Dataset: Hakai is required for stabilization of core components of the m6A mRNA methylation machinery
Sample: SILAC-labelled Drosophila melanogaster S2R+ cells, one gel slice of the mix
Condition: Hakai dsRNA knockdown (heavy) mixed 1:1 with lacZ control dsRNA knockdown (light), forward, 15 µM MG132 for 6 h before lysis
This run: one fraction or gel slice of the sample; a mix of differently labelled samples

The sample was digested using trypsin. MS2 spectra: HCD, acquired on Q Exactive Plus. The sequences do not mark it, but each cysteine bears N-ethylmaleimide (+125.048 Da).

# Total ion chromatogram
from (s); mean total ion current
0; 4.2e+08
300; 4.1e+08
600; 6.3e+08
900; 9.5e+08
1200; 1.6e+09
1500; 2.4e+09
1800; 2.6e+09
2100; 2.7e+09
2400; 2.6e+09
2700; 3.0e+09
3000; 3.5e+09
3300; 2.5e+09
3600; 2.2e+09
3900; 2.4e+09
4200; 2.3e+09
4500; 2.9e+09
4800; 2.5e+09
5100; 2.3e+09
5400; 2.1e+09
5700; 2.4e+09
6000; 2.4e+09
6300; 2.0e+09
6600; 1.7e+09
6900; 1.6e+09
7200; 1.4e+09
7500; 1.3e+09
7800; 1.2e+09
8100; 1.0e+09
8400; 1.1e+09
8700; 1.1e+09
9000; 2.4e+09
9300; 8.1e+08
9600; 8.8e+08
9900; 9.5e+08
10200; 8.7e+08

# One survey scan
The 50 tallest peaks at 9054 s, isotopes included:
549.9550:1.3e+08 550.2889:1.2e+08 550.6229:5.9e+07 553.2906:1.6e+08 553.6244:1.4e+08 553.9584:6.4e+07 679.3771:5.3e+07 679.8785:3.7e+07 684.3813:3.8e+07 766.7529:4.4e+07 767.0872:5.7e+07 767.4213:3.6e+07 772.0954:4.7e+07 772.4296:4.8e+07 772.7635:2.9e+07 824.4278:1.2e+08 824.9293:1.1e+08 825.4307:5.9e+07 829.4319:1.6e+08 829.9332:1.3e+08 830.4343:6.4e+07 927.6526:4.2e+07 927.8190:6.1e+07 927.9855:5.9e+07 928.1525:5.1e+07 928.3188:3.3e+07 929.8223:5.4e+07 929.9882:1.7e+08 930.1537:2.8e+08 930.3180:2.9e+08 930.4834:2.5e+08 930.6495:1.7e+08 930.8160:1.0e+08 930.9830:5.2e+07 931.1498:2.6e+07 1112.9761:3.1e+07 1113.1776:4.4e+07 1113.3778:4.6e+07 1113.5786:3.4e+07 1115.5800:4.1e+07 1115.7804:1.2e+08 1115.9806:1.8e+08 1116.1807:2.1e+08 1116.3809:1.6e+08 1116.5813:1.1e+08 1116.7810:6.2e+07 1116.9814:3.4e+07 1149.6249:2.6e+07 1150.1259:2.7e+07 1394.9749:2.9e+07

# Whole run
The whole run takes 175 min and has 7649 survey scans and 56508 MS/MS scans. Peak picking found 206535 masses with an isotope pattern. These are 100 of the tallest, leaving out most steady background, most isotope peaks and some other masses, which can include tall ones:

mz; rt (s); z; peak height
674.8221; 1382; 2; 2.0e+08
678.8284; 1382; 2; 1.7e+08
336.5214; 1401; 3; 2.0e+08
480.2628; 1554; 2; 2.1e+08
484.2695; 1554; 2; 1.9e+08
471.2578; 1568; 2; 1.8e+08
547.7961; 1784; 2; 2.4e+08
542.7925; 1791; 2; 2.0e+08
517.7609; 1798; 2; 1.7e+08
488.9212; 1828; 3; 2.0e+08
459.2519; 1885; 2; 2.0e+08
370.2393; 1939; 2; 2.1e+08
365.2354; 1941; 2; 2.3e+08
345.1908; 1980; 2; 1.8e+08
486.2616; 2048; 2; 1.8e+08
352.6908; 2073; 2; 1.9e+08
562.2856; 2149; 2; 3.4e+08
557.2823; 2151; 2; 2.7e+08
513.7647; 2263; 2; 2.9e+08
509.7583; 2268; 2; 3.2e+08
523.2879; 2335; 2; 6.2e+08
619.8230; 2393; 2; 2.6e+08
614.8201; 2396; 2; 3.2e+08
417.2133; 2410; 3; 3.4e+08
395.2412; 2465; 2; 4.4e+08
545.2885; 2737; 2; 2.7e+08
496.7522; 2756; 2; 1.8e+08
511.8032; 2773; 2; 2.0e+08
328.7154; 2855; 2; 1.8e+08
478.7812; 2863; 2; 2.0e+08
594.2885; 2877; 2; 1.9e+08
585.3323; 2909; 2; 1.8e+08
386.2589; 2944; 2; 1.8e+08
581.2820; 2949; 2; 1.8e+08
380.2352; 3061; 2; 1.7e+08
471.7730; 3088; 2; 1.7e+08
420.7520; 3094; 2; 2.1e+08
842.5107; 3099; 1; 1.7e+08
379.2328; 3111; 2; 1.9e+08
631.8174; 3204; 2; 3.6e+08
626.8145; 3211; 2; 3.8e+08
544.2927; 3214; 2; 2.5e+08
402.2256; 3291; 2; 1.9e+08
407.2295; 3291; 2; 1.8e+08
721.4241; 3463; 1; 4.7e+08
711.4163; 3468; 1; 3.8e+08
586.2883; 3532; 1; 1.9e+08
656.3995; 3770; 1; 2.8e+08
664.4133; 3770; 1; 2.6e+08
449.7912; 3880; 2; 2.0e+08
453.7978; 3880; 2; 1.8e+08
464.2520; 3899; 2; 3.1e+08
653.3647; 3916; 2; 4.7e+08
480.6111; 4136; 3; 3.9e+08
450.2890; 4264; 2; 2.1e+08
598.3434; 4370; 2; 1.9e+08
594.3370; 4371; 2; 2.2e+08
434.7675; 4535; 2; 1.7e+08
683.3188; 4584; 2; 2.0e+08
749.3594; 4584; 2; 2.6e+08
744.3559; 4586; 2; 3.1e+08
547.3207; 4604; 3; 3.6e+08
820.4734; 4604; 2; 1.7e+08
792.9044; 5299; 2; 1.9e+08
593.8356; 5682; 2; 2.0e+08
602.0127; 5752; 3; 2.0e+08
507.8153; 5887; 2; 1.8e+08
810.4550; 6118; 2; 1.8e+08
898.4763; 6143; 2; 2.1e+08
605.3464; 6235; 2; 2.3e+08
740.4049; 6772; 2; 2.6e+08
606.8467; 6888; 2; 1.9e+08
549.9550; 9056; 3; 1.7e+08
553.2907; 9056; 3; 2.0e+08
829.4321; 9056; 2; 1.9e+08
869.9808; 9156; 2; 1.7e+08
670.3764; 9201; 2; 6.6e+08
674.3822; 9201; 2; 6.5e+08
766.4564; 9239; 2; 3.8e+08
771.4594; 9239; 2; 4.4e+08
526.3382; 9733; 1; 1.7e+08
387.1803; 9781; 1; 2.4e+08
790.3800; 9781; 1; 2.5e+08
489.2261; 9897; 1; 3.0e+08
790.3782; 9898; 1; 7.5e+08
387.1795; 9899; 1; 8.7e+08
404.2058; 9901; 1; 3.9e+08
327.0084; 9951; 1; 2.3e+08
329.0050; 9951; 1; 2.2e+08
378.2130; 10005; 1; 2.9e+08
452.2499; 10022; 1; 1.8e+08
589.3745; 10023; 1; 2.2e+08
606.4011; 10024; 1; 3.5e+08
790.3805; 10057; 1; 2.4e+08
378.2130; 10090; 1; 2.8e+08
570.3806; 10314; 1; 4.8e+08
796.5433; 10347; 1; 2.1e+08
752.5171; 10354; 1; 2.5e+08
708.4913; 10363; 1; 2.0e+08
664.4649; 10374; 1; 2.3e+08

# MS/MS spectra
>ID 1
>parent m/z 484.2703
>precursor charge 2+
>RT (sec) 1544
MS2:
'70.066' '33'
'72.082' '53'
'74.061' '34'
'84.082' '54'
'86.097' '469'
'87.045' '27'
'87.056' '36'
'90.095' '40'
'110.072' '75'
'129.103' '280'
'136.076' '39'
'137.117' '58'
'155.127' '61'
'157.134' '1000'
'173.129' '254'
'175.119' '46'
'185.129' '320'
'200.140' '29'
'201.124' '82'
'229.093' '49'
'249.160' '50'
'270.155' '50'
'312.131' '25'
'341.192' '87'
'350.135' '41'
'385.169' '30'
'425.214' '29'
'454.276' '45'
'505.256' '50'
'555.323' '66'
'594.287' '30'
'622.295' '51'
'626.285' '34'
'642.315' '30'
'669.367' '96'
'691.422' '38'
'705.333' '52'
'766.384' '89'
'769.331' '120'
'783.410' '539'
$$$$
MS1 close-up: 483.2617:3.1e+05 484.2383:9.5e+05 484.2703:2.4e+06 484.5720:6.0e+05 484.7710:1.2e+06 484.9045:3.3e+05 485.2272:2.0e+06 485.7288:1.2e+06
Plausible peptides:
1) AINNTIADK[Label:13C(6)15N(2)] (confidence 99%)
Fragment assignments: 155.127 -> y1; 270.155 -> y2; 341.192 -> y3; 454.276 -> y4; 555.323 -> y5; 669.367 -> y6; 783.410 -> y7; 185.129 -> b2; 137.117 -> y1-H2O; 766.384 -> y7-NH3; 157.134 -> a2; 229.093 -> int(NN); 74.061 -> imm. T; 86.097 -> imm. L/I; 87.056 -> imm. N

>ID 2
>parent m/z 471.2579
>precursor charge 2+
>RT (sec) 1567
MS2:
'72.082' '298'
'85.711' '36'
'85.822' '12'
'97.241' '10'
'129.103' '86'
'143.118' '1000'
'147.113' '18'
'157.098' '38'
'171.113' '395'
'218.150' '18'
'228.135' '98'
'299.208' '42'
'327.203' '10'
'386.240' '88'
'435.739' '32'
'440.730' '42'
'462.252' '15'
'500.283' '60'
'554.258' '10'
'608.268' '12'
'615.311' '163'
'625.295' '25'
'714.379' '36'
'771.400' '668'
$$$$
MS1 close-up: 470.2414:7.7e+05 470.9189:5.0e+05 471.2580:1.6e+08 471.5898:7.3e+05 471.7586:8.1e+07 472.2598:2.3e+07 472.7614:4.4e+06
Plausible peptides:
1) AVGVDNPAAK (confidence 99%)
Fragment assignments: 147.113 -> y1; 218.150 -> y2; 386.240 -> y4; 500.283 -> y5; 615.311 -> y6; 714.379 -> y7; 771.400 -> y8; 435.739 -> y9 2+; 171.113 -> b2; 228.135 -> b3; 327.203 -> b4; 129.103 -> y1-H2O; 143.118 -> a2; 299.208 -> a4; 462.252 -> parent-H2O 2+; 157.098 -> int(VG); 72.082 -> imm. V

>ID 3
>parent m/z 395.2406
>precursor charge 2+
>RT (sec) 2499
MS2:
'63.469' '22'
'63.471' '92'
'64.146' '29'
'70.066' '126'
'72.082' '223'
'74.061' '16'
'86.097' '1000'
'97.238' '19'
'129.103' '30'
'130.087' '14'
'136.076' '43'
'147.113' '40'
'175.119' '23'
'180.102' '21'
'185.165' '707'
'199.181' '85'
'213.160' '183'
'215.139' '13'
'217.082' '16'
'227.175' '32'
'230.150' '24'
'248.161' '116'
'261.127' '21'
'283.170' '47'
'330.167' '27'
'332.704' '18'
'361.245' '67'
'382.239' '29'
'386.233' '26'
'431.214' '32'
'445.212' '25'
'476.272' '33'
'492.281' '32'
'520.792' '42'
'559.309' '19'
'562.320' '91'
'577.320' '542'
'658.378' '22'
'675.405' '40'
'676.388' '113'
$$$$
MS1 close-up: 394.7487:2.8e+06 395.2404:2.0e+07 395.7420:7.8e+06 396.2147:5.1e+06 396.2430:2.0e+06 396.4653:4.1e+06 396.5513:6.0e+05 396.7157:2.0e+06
Plausible peptides:
1) LVTDLTK (confidence 99%)
Fragment assignments: 147.113 -> y1; 248.161 -> y2; 361.245 -> y3; 476.272 -> y4; 577.320 -> y5; 676.388 -> y6; 213.160 -> b2; 129.103 -> y1-H2O; 130.087 -> y1-NH3; 230.150 -> y2-H2O; 559.309 -> y5-H2O; 658.378 -> y6-H2O; 185.165 -> a2; 386.233 -> parent-H2O 2+; 215.139 -> int(LT); 217.082 -> int(TD); 330.167 -> int(TDL); 431.214 -> int(TDLT); 72.082 -> imm. V; 74.061 -> imm. T; 86.097 -> imm. L/I

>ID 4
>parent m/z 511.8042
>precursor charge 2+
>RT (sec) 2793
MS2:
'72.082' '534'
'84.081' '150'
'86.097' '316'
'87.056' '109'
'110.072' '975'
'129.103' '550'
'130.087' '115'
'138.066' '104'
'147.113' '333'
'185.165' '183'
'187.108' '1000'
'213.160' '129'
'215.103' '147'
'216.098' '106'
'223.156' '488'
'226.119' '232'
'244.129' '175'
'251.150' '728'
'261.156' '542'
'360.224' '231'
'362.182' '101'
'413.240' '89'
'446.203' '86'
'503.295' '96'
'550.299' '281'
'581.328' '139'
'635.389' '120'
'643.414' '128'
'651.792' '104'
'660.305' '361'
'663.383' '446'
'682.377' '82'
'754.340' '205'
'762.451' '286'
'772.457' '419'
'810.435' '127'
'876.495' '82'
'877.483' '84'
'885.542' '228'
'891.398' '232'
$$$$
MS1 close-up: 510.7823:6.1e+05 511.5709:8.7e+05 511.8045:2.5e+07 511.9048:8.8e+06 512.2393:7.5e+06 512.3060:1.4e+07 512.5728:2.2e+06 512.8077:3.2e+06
Plausible peptides:
1) HLEGLIVNK (confidence 99%)
Fragment assignments: 147.113 -> y1; 261.156 -> y2; 360.224 -> y3; 643.414 -> y6; 772.457 -> y7; 885.542 -> y8; 251.150 -> b2; 550.299 -> b5; 663.383 -> b6; 762.451 -> b7; 876.495 -> b8; 129.103 -> y1-H2O; 130.087 -> y1-NH3; 244.129 -> y2-NH3; 362.182 -> b3-H2O; 223.156 -> a2; 635.389 -> a6; 503.295 -> parent-NH3 2+; 185.165 -> int(IV-CO); 213.160 -> int(IV); 413.240 -> int(LEGL); 72.082 -> imm. V; 84.081 -> imm. K-NH3; 86.097 -> imm. L/I; 87.056 -> imm. N; 110.072 -> imm. H

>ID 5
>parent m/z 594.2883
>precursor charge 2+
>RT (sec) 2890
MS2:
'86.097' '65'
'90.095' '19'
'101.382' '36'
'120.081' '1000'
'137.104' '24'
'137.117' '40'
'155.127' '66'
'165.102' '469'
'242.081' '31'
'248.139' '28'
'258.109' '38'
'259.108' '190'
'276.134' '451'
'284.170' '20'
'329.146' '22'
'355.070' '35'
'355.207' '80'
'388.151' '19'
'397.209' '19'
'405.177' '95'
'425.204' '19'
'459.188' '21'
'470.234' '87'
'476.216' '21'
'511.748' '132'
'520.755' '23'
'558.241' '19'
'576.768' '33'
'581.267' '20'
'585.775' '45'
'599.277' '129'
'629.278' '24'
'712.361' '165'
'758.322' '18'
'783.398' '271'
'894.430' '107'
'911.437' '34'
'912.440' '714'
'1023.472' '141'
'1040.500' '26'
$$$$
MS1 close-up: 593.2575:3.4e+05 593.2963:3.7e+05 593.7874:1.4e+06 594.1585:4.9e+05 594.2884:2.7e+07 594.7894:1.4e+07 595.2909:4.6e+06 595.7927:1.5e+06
Plausible peptides:
1) FQEALEDAEK[Label:13C(6)15N(2)] (confidence 99%)
Fragment assignments: 155.127 -> y1; 284.170 -> y2; 355.207 -> y3; 470.234 -> y4; 599.277 -> y5; 712.361 -> y6; 783.398 -> y7; 912.440 -> y8; 1040.500 -> y9; 520.755 -> y9 2+; 276.134 -> b2; 405.177 -> b3; 476.216 -> b4; 137.117 -> y1-H2O; 581.267 -> y5-H2O; 894.430 -> y8-H2O; 1023.472 -> y9-NH3; 511.748 -> y9-H2O 2+; 259.108 -> b2-NH3; 388.151 -> b3-NH3; 459.188 -> b4-NH3; 248.139 -> a2; 585.775 -> parent-NH3 2+; 258.109 -> int(QE); 329.146 -> int(QEA); 86.097 -> imm. L/I; 120.081 -> imm. F

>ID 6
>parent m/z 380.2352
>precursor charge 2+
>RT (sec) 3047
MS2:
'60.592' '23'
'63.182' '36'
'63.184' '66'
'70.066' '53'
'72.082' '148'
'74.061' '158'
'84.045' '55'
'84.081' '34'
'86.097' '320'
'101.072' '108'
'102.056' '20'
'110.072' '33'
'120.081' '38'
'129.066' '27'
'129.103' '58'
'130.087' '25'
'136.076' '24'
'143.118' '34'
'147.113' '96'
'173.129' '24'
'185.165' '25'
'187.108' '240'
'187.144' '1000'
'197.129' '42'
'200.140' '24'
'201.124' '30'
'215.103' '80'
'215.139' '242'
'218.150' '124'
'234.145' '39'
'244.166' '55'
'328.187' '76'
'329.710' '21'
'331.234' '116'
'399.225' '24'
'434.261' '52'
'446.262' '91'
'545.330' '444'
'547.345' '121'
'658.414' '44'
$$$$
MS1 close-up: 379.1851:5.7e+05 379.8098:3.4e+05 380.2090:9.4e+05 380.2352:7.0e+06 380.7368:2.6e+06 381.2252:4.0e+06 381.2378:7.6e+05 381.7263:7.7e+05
Plausible peptides:
1) TLVDIAK (confidence 99%)
Fragment assignments: 147.113 -> y1; 218.150 -> y2; 331.234 -> y3; 446.262 -> y4; 545.330 -> y5; 658.414 -> y6; 329.710 -> y6 2+; 215.139 -> b2; 129.103 -> y1-H2O; 130.087 -> y1-NH3; 200.140 -> y2-H2O; 201.124 -> y2-NH3; 197.129 -> b2-H2O; 74.061 -> a1; 187.144 -> a2; 187.108 -> int(VD-CO); 215.103 -> int(VD); 328.187 -> int(LVD); 399.225 -> int(VDIA); 72.082 -> imm. V; 84.081 -> imm. K-NH3; 86.097 -> imm. L/I

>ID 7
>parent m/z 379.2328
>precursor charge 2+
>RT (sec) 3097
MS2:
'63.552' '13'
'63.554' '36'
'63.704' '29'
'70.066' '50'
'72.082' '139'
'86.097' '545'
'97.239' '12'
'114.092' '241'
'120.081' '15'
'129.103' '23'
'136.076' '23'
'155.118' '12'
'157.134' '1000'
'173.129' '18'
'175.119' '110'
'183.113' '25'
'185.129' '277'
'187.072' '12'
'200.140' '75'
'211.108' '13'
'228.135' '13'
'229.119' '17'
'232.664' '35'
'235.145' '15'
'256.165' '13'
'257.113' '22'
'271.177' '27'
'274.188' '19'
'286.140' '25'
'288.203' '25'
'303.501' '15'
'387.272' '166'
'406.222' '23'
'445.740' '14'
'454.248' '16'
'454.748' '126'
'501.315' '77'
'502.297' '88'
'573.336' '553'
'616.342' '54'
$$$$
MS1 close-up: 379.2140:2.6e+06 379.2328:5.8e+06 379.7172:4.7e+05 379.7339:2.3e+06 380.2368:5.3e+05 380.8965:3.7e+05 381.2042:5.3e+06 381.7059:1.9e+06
Plausible peptides:
1) AIADVIR (confidence 95%)
Fragment assignments: 175.119 -> y1; 288.203 -> y2; 387.272 -> y3; 502.297 -> y4; 573.336 -> y5; 185.129 -> b2; 256.165 -> b3; 271.177 -> y2-NH3; 157.134 -> a2; 187.072 -> int(AD); 286.140 -> int(ADV); 72.082 -> imm. V; 86.097 -> imm. L/I

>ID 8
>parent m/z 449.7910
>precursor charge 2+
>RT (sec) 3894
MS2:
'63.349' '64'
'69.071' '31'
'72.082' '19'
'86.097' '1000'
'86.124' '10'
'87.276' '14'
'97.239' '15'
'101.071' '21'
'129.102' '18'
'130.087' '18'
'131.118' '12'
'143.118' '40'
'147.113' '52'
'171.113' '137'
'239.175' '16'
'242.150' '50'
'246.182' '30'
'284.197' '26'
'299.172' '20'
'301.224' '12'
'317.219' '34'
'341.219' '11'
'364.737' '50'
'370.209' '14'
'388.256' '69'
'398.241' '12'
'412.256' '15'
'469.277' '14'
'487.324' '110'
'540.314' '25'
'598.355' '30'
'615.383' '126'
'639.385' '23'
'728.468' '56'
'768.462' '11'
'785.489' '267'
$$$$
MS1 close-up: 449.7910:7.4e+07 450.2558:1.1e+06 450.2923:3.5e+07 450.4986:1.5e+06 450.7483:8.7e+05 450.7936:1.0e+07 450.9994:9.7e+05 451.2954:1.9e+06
Plausible peptides:
1) IGLQVAAVK (confidence 99%)
Fragment assignments: 147.113 -> y1; 246.182 -> y2; 317.219 -> y3; 388.256 -> y4; 487.324 -> y5; 615.383 -> y6; 728.468 -> y7; 364.737 -> y7 2+; 785.489 -> y8; 171.113 -> b2; 284.197 -> b3; 412.256 -> b4; 129.102 -> y1-H2O; 130.087 -> y1-NH3; 598.355 -> y6-NH3; 768.462 -> y8-NH3; 143.118 -> a2; 242.150 -> int(LQ); 299.172 -> int(GLQ); 341.219 -> int(LQV); 370.209 -> int(QVAA); 398.241 -> int(GLQV); 72.082 -> imm. V; 86.097 -> imm. L/I; 101.071 -> imm. Q

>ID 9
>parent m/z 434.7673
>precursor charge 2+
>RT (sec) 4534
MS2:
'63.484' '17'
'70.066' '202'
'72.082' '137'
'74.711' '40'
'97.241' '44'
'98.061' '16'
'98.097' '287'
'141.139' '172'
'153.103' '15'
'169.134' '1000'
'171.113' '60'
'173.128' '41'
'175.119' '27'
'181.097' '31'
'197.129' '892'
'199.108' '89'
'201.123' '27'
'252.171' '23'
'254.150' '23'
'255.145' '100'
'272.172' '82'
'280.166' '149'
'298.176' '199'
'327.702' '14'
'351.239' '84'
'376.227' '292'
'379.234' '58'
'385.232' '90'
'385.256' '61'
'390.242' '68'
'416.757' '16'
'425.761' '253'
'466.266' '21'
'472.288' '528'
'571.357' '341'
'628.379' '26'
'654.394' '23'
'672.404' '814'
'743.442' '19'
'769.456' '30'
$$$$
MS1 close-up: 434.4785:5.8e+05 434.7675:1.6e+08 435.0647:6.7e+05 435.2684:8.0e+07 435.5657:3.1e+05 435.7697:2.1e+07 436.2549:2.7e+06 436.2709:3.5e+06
Plausible peptides:
1) VTPGAAKPK (confidence 70%)
Fragment assignments: 571.357 -> y6; 769.456 -> y8; 385.232 -> y8 2+; 201.123 -> b2; 298.176 -> b3; 376.227 -> y8-H2O 2+; 280.166 -> b3-H2O; 173.128 -> a2; 425.761 -> parent-H2O 2+; 70.066 -> imm. P; 72.082 -> imm. V

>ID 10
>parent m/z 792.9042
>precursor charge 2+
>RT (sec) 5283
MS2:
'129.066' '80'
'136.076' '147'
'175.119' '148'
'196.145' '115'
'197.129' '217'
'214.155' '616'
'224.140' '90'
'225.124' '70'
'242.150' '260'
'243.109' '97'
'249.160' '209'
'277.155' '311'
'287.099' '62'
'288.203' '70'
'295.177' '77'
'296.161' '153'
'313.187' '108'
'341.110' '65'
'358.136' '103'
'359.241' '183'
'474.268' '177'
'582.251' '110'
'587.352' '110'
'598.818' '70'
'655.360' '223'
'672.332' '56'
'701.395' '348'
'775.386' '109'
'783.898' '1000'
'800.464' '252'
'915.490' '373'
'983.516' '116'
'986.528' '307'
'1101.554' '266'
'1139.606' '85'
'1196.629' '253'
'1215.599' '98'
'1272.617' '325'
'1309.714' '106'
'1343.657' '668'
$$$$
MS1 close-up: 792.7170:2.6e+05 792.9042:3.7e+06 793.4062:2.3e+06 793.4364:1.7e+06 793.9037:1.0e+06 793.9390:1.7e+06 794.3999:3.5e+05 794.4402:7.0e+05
Plausible peptides:
1) QIAGNDADVNLDALR (confidence 99%)
Fragment assignments: 175.119 -> y1; 288.203 -> y2; 359.241 -> y3; 474.268 -> y4; 587.352 -> y5; 701.395 -> y6; 800.464 -> y7; 915.490 -> y8; 986.528 -> y9; 1101.554 -> y10; 1215.599 -> y11; 1272.617 -> y12; 1343.657 -> y13; 672.332 -> y13 2+; 242.150 -> b2; 313.187 -> b3; 224.140 -> b2-H2O; 225.124 -> b2-NH3; 295.177 -> b3-H2O; 296.161 -> b3-NH3; 582.251 -> b6-NH3; 214.155 -> a2; 783.898 -> parent-H2O 2+; 129.066 -> int(AG); 243.109 -> int(AGN); 287.099 -> int(GND); 358.136 -> int(AGND)
Likely co-fragmented peptide: YLIGGVEQTVELHK, 2+, precursor 793.44. Ions: 277.155 -> b2; 983.516 -> y8; 1139.606 -> y10; 1196.629 -> y11; 1309.714 -> y12

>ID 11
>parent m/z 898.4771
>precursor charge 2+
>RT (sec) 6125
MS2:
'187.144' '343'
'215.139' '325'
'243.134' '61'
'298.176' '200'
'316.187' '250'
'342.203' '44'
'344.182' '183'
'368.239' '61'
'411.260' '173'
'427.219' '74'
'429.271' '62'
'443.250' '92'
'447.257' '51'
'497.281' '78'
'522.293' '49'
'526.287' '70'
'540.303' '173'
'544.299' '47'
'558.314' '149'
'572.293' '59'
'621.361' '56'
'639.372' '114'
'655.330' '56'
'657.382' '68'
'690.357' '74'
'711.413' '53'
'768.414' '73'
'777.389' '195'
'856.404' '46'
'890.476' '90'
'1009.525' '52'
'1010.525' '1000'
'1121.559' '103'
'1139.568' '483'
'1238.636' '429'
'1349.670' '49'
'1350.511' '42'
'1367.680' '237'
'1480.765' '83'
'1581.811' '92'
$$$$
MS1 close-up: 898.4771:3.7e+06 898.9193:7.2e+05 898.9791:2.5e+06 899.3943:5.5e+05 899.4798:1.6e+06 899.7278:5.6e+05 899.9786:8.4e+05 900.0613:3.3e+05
Plausible peptides:
1) TITLEVEPSDTIENVK[Label:13C(6)15N(2)] (confidence 99%)
Fragment assignments: 368.239 -> y3; 497.281 -> y4; 711.413 -> y6; 1010.525 -> y9; 1139.568 -> y10; 1238.636 -> y11; 1367.680 -> y12; 1480.765 -> y13; 1581.811 -> y14; 215.139 -> b2; 316.187 -> b3; 429.271 -> b4; 558.314 -> b5; 657.382 -> b6; 1121.559 -> y10-H2O; 1349.670 -> y12-H2O; 298.176 -> b3-H2O; 411.260 -> b4-H2O; 540.303 -> b5-H2O; 639.372 -> b6-H2O; 768.414 -> b7-H2O; 187.144 -> a2; 243.134 -> int(LE); 342.203 -> int(LEV); 344.182 -> int(TLE); 443.250 -> int(TLEV)

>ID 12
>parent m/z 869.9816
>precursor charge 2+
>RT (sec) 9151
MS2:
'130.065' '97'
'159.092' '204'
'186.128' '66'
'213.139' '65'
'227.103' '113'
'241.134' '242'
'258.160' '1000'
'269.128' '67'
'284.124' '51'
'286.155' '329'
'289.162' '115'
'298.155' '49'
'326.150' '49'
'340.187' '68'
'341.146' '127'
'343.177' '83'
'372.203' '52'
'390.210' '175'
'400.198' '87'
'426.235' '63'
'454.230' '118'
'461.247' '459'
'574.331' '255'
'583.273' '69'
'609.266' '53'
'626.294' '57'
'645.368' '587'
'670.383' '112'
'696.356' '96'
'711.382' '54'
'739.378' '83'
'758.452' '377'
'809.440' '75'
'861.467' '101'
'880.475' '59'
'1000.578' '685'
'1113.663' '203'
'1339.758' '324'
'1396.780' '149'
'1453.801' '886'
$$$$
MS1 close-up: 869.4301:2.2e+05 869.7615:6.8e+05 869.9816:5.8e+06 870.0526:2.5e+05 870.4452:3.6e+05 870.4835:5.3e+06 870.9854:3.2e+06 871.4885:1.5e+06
Plausible peptides:
1) WVGGPEIELIAIATGGR (confidence 99%)
Fragment assignments: 289.162 -> y3; 390.210 -> y4; 461.247 -> y5; 574.331 -> y6; 645.368 -> y7; 758.452 -> y8; 1000.578 -> y10; 1113.663 -> y11; 1339.758 -> y13; 670.383 -> y13 2+; 1396.780 -> y14; 1453.801 -> y15; 286.155 -> b2; 343.177 -> b3; 400.198 -> b4; 626.294 -> b6; 739.378 -> b7; 372.203 -> y4-H2O; 258.160 -> a2; 711.382 -> a7; 861.467 -> parent-NH3 2+; 227.103 -> int(PE); 284.124 -> int(GPE); 340.187 -> int(PEI); 341.146 -> int(GGPE); 159.092 -> imm. W

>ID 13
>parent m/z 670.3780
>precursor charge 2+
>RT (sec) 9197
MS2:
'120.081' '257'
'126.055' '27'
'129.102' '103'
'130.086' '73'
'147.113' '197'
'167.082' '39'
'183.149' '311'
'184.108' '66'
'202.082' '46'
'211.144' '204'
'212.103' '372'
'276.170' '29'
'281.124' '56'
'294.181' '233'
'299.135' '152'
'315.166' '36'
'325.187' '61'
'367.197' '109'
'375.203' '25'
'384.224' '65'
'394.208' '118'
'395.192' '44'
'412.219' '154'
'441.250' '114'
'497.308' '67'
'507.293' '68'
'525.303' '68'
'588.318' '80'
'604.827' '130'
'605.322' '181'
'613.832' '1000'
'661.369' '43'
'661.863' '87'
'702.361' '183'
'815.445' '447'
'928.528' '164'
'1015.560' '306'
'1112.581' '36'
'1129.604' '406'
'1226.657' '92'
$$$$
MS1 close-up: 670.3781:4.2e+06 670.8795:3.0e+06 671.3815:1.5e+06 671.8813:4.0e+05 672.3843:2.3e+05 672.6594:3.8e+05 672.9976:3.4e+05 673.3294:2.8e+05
Plausible peptides:
1) LPNSILNFFFK (confidence 99%)
Fragment assignments: 147.113 -> y1; 294.181 -> y2; 441.250 -> y3; 588.318 -> y4; 702.361 -> y5; 815.445 -> y6; 928.528 -> y7; 1015.560 -> y8; 1129.604 -> y9; 1226.657 -> y10; 613.832 -> y10 2+; 211.144 -> b2; 325.187 -> b3; 412.219 -> b4; 525.303 -> b5; 129.102 -> y1-H2O; 130.086 -> y1-NH3; 276.170 -> y2-H2O; 1112.581 -> y9-NH3; 604.827 -> y10-H2O 2+; 605.322 -> y10-NH3 2+; 394.208 -> b4-H2O; 395.192 -> b4-NH3; 507.293 -> b5-H2O; 183.149 -> a2; 384.224 -> a4; 497.308 -> a5; 661.369 -> parent-H2O 2+; 661.863 -> parent-NH3 2+; 184.108 -> int(PN-CO); 202.082 -> int(NS); 212.103 -> int(PN); 281.124 -> int(PNS-H2O); 299.135 -> int(PNS); 315.166 -> int(NSI); 375.203 -> int(LNF); 120.081 -> imm. F

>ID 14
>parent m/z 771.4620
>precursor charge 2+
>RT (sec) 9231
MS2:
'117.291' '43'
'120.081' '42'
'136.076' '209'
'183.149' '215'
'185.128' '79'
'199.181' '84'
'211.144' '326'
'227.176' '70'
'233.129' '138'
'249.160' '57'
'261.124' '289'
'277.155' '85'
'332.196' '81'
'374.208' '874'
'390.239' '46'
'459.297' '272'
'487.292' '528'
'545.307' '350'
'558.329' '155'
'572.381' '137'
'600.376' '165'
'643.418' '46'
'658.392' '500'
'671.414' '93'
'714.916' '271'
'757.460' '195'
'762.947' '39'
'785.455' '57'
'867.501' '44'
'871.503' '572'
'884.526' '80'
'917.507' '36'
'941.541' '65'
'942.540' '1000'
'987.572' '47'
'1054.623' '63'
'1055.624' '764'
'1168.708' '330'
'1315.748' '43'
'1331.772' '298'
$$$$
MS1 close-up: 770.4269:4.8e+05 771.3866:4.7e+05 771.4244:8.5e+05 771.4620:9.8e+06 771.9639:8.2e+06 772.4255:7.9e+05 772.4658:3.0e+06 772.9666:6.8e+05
Plausible peptides:
1) IINTLELLEALATK (confidence 60%)
Fragment assignments: 987.572 -> y9; 1315.748 -> y12; 714.916 -> y13 2+; 227.176 -> b2; 199.181 -> a2; 762.947 -> parent-NH3 2+

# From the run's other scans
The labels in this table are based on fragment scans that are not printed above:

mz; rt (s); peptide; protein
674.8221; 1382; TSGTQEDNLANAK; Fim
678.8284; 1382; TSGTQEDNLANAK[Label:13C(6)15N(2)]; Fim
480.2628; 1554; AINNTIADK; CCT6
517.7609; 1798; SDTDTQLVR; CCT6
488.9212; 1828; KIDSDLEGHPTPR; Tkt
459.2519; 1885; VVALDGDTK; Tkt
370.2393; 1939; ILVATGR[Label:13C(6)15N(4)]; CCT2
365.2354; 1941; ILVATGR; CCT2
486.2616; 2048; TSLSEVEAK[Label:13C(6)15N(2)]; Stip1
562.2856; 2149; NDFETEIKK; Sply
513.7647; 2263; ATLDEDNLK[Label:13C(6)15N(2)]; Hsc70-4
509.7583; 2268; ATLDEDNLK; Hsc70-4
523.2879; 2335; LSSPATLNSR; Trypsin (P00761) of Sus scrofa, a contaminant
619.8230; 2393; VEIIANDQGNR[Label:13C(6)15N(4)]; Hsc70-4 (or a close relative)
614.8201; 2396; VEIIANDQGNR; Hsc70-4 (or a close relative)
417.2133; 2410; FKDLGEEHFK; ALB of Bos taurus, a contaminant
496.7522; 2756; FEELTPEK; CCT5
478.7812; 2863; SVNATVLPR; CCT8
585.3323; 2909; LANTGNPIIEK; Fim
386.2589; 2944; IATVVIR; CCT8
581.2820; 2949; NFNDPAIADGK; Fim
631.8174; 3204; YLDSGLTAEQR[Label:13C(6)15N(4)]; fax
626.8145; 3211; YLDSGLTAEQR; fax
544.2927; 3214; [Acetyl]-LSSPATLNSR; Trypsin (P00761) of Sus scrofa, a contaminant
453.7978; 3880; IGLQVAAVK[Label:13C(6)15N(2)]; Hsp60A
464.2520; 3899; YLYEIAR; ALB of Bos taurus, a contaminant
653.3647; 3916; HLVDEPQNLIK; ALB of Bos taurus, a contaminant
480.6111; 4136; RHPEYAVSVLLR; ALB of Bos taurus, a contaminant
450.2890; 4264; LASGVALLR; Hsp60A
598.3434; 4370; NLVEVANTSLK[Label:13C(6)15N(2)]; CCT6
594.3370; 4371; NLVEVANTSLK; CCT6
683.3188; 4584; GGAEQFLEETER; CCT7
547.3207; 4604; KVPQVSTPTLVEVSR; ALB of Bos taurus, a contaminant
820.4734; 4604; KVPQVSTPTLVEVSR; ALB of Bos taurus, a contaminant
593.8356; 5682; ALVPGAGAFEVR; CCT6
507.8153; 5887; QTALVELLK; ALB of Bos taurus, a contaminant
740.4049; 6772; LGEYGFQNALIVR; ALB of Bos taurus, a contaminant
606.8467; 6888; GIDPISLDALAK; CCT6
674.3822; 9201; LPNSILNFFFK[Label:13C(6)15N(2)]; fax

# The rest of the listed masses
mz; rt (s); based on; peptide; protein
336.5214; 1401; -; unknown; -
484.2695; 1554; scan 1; AINNTIADK[Label:13C(6)15N(2)]; CCT6
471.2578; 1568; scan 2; AVGVDNPAAK; CCT2
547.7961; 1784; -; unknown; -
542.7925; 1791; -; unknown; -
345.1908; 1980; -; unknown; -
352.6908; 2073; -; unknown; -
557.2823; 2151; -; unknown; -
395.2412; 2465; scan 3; LVTDLTK; ALB of Bos taurus, a contaminant
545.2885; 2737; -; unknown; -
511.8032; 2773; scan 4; HLEGLIVNK; Tkt
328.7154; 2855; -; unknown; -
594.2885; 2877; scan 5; FQEALEDAEK[Label:13C(6)15N(2)]; Stip1
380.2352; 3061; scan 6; TLVDIAK; CCT7
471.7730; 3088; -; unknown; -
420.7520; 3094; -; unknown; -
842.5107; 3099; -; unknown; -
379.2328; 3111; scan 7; AIADVIR; CCT3
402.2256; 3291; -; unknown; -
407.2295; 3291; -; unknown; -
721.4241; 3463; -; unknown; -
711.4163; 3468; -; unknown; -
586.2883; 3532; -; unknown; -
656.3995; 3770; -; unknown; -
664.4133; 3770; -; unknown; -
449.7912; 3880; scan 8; IGLQVAAVK; Hsp60A
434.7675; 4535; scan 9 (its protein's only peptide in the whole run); VTPGAAKPK (uncertain); GH26392p (Q9VZU0), if the peptide is right (rests on one peptide)
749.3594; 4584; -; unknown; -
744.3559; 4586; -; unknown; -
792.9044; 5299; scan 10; QIAGNDADVNLDALR; Fim
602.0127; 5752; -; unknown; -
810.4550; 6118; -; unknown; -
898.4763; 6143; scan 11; TITLEVEPSDTIENVK[Label:13C(6)15N(2)]; RpL40 (or a close relative)
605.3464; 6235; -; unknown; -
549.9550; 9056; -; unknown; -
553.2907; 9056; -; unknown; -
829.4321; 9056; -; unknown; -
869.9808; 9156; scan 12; WVGGPEIELIAIATGGR; CCT5
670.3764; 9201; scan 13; LPNSILNFFFK; fax
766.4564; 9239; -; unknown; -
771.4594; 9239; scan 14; IINTLELLEALATK (uncertain); Rilpl, if the peptide is right
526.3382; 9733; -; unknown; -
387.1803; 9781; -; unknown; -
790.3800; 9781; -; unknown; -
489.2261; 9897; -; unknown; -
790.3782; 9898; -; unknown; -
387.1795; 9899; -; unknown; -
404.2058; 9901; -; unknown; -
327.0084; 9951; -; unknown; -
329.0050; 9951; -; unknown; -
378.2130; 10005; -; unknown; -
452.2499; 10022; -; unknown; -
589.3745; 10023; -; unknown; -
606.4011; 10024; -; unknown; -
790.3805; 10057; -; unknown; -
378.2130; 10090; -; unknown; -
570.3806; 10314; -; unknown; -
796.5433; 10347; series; likely an ethoxylated polymer, one of a series with steps of C2H4O; -
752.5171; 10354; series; likely an ethoxylated polymer, one of a series with steps of C2H4O; -
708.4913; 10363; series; likely an ethoxylated polymer, one of a series with steps of C2H4O; -
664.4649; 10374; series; likely an ethoxylated polymer, one of a series with steps of C2H4O; -

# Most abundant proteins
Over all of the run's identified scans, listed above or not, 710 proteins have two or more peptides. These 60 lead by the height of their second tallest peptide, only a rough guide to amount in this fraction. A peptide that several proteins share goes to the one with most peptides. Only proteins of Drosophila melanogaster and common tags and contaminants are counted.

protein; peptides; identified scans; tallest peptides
Trypsin (P00761, Sus scrofa), a common contaminant; 11; 39; 1.5e+09 6.2e+08 2.4e+07
Albumin (ALB, P02769, Bos taurus), a common contaminant; 55; 291; 5.4e+08 5.2e+08 4.7e+08
Failed axon connections (fax, Q95RI5); 54; 376; 6.6e+08 3.8e+08 1.2e+08
Heat shock 70 kDa protein cognate 4 (Hsc70-4, P11147); 62; 539; 3.2e+08 3.2e+08 2.6e+08
Heat shock protein 60A (Hsp60A, O02649); 68; 472; 2.4e+08 2.1e+08 2.0e+08
Chaperonin containing TCP1 subunit 6 (CCT6, Q9VXQ5); 53; 375; 2.2e+08 2.1e+08 2.0e+08
transketolase (Tkt, Q9VHN7); 46; 263; 2.0e+08 2.0e+08 2.0e+08
Fimbrin (Fim, O61604); 64; 422; 2.0e+08 1.9e+08 1.8e+08
Ubiquitin-ribosomal protein eL40 fusion protein (RpL40, P18101) (or a close relative); 8; 53; 2.1e+08 1.9e+08 9.8e+07
T-complex protein 1 subunit epsilon (CCT5, Q7KKI0); 54; 438; 1.8e+08 1.8e+08 1.7e+08
T-complex protein 1 subunit beta (CCT2, Q9W392); 57; 427; 2.3e+08 1.8e+08 1.4e+08
T-complex protein 1 subunit theta (CCT8, Q7K3J0); 43; 359; 2.0e+08 1.8e+08 1.2e+08
Stress-induced-phosphoprotein 1 (Stip1, Q9VPN5); 59; 241; 1.9e+08 1.8e+08 1.3e+08
T-complex protein 1 subunit eta (CCT7, Q9VHL2); 54; 419; 2.0e+08 1.7e+08 1.5e+08
Inositol-3-phosphate synthase (Inos, O97477); 34; 254; 1.7e+08 1.6e+08 1.4e+08
T-complex protein 1 subunit alpha (CCT1, P12613); 41; 365; 1.8e+08 1.4e+08 1.2e+08
AT21416p (Past1, Q8T8W3); 55; 321; 1.4e+08 1.4e+08 9.3e+07
T-complex protein 1 subunit gamma (CCT3, P48605); 54; 369; 1.9e+08 1.3e+08 1.3e+08
V-type proton ATPase catalytic subunit A isoform 2 (Vha68-2, Q27331); 53; 358; 1.4e+08 1.3e+08 1.2e+08
Serine/threonine-protein phosphatase PP2A 65 kDa regulatory subunit (Pp2A-29B, P36179); 41; 179; 1.6e+08 1.3e+08 9.7e+07
Polyadenylate-binding protein (pAbp, P21187); 43; 302; 1.6e+08 1.2e+08 1.0e+08
Alpha-2-HS-glycoprotein (AHSG, P12763, Bos taurus), a common contaminant; 9; 26; 1.6e+08 1.2e+08 9.5e+07
Succinate dehydrogenase [ubiquinone] flavoprotein subunit, mitochondrial (SdhA, Q94523); 33; 204; 2.0e+08 1.1e+08 7.0e+07
Aspartate--tRNA ligase, cytoplasmic (AspRS, Q7K0E6); 37; 205; 1.3e+08 1.0e+08 9.8e+07
ATP-dependent RNA helicase p62 (Rm62, P19109); 53; 258; 1.1e+08 9.9e+07 9.3e+07
Alpha-1-antiproteinase (SERPINA1, P34955, Bos taurus), a common contaminant; 25; 82; 1.3e+08 9.7e+07 9.4e+07
EG:22E5.5 protein (EG:22E5.5, Q7K7B5); 48; 216; 1.0e+08 9.4e+07 7.3e+07
T-complex protein 1 subunit delta (CCT4, Q9VK69); 36; 205; 1.3e+08 9.1e+07 8.1e+07
Elongation factor 1-alpha 1 (eEF1alpha1, P08736); 24; 108; 9.6e+07 8.7e+07 8.2e+07
Very long-chain specific acyl-CoA dehydrogenase, mitochondrial (CG7461-RB, C9QPI7); 42; 174; 1.1e+08 8.5e+07 7.1e+07
GH11341p (Rpn5, Q9V3Z4); 38; 199; 1.0e+08 8.4e+07 6.4e+07
Dolichyl-diphosphooligosaccharide--protein glycosyltransferase subunit 2 (OstDelta, Q7K110); 36; 210; 9.7e+07 8.2e+07 8.0e+07
Eukaryotic translation initiation factor 3 subunit D-1 (eIF3d1, Q9VCK0); 36; 173; 1.3e+08 8.2e+07 4.3e+07
Replication protein A 70 kDa DNA-binding subunit (RPA1, Q24492); 43; 234; 9.9e+07 8.0e+07 7.4e+07
Adenosylhomocysteinase-like 1 (AhcyL1, Q9VZX9); 34; 147; 8.9e+07 8.0e+07 5.7e+07
Protein ROP (Rop, Q07327); 52; 282; 1.1e+08 7.8e+07 7.3e+07
Heat shock protein 68 (Hsp68, O97125); 38; 167; 8.0e+07 7.5e+07 6.5e+07
Lysine--tRNA ligase (LysRS, Q8SXM8); 49; 217; 9.5e+07 7.2e+07 6.8e+07
serine--tRNA ligase (SerRS, Q9VQL1); 42; 178; 8.0e+07 6.9e+07 5.1e+07
Asparagine--tRNA ligase, cytoplasmic (AsnRS, Q9V434); 38; 137; 7.0e+07 6.8e+07 4.8e+07
Peroxisomal multifunctional enzyme type 2 (Mfe2, Q9VXJ0); 42; 204; 7.6e+07 6.6e+07 6.3e+07
Endoplasmic reticulum chaperone BiP (Hsc70-3, P29844); 43; 157; 6.8e+07 6.3e+07 6.0e+07
Malic enzyme (Men, Q9NIW2); 32; 133; 1.0e+08 6.3e+07 5.4e+07
Protein disulfide-isomerase (ERp60, Q3YMU0); 40; 156; 9.9e+07 6.2e+07 5.1e+07
IGF-II mRNA-binding protein, isoform K (Imp, Q0KHU2); 33; 135; 6.6e+07 6.2e+07 4.7e+07
Coatomer subunit delta (deltaCOP, Q9W555); 32; 191; 7.1e+07 6.0e+07 5.8e+07
Actin-interacting protein 1 (flr, Q9VU68); 39; 155; 8.4e+07 5.9e+07 5.0e+07
Dipeptidase B, isoform A (Dip-B, Q9VFQ9); 30; 126; 7.0e+07 5.8e+07 5.0e+07
ATPase family AAA domain-containing protein 3A homolog (bor, Q9VEX6); 54; 168; 7.1e+07 5.7e+07 5.1e+07
Glorund, isoform D (glo, A0ACD4DAT6); 29; 105; 5.9e+07 5.6e+07 4.8e+07
Eukaryotic translation initiation factor 3 subunit L (eIF3l, Q9VTU4); 28; 140; 8.7e+07 5.2e+07 5.0e+07
LD07162p (vig, Q9V426); 42; 130; 5.3e+07 5.2e+07 5.1e+07
Leukotriene A(4) hydrolase (pepCG10602, Q9VJ39); 37; 124; 5.2e+07 5.1e+07 4.0e+07
2-hydroxyacyl-CoA lyase (Hacl, Q7K3B7); 20; 113; 6.2e+07 5.1e+07 2.6e+07
Histone deacetylase HDAC1 (HDAC1, Q94517); 24; 104; 5.0e+07 5.0e+07 3.2e+07
Programmed cell death protein 4 (Pdcd4, Q9VY91); 27; 119; 9.4e+07 4.9e+07 4.9e+07
FI21236p1 (rump, Q9VHC7); 33; 108; 5.1e+07 4.7e+07 3.6e+07
histidine--tRNA ligase (HisRS, Q8IQX8); 45; 124; 5.1e+07 4.6e+07 3.3e+07
Phosphoacetylglucosamine mutase (nst, Q9VTZ4); 27; 96; 5.4e+07 4.6e+07 4.0e+07
LD02979p (RanBP3, Q9VCI7); 16; 44; 4.7e+07 4.6e+07 2.2e+07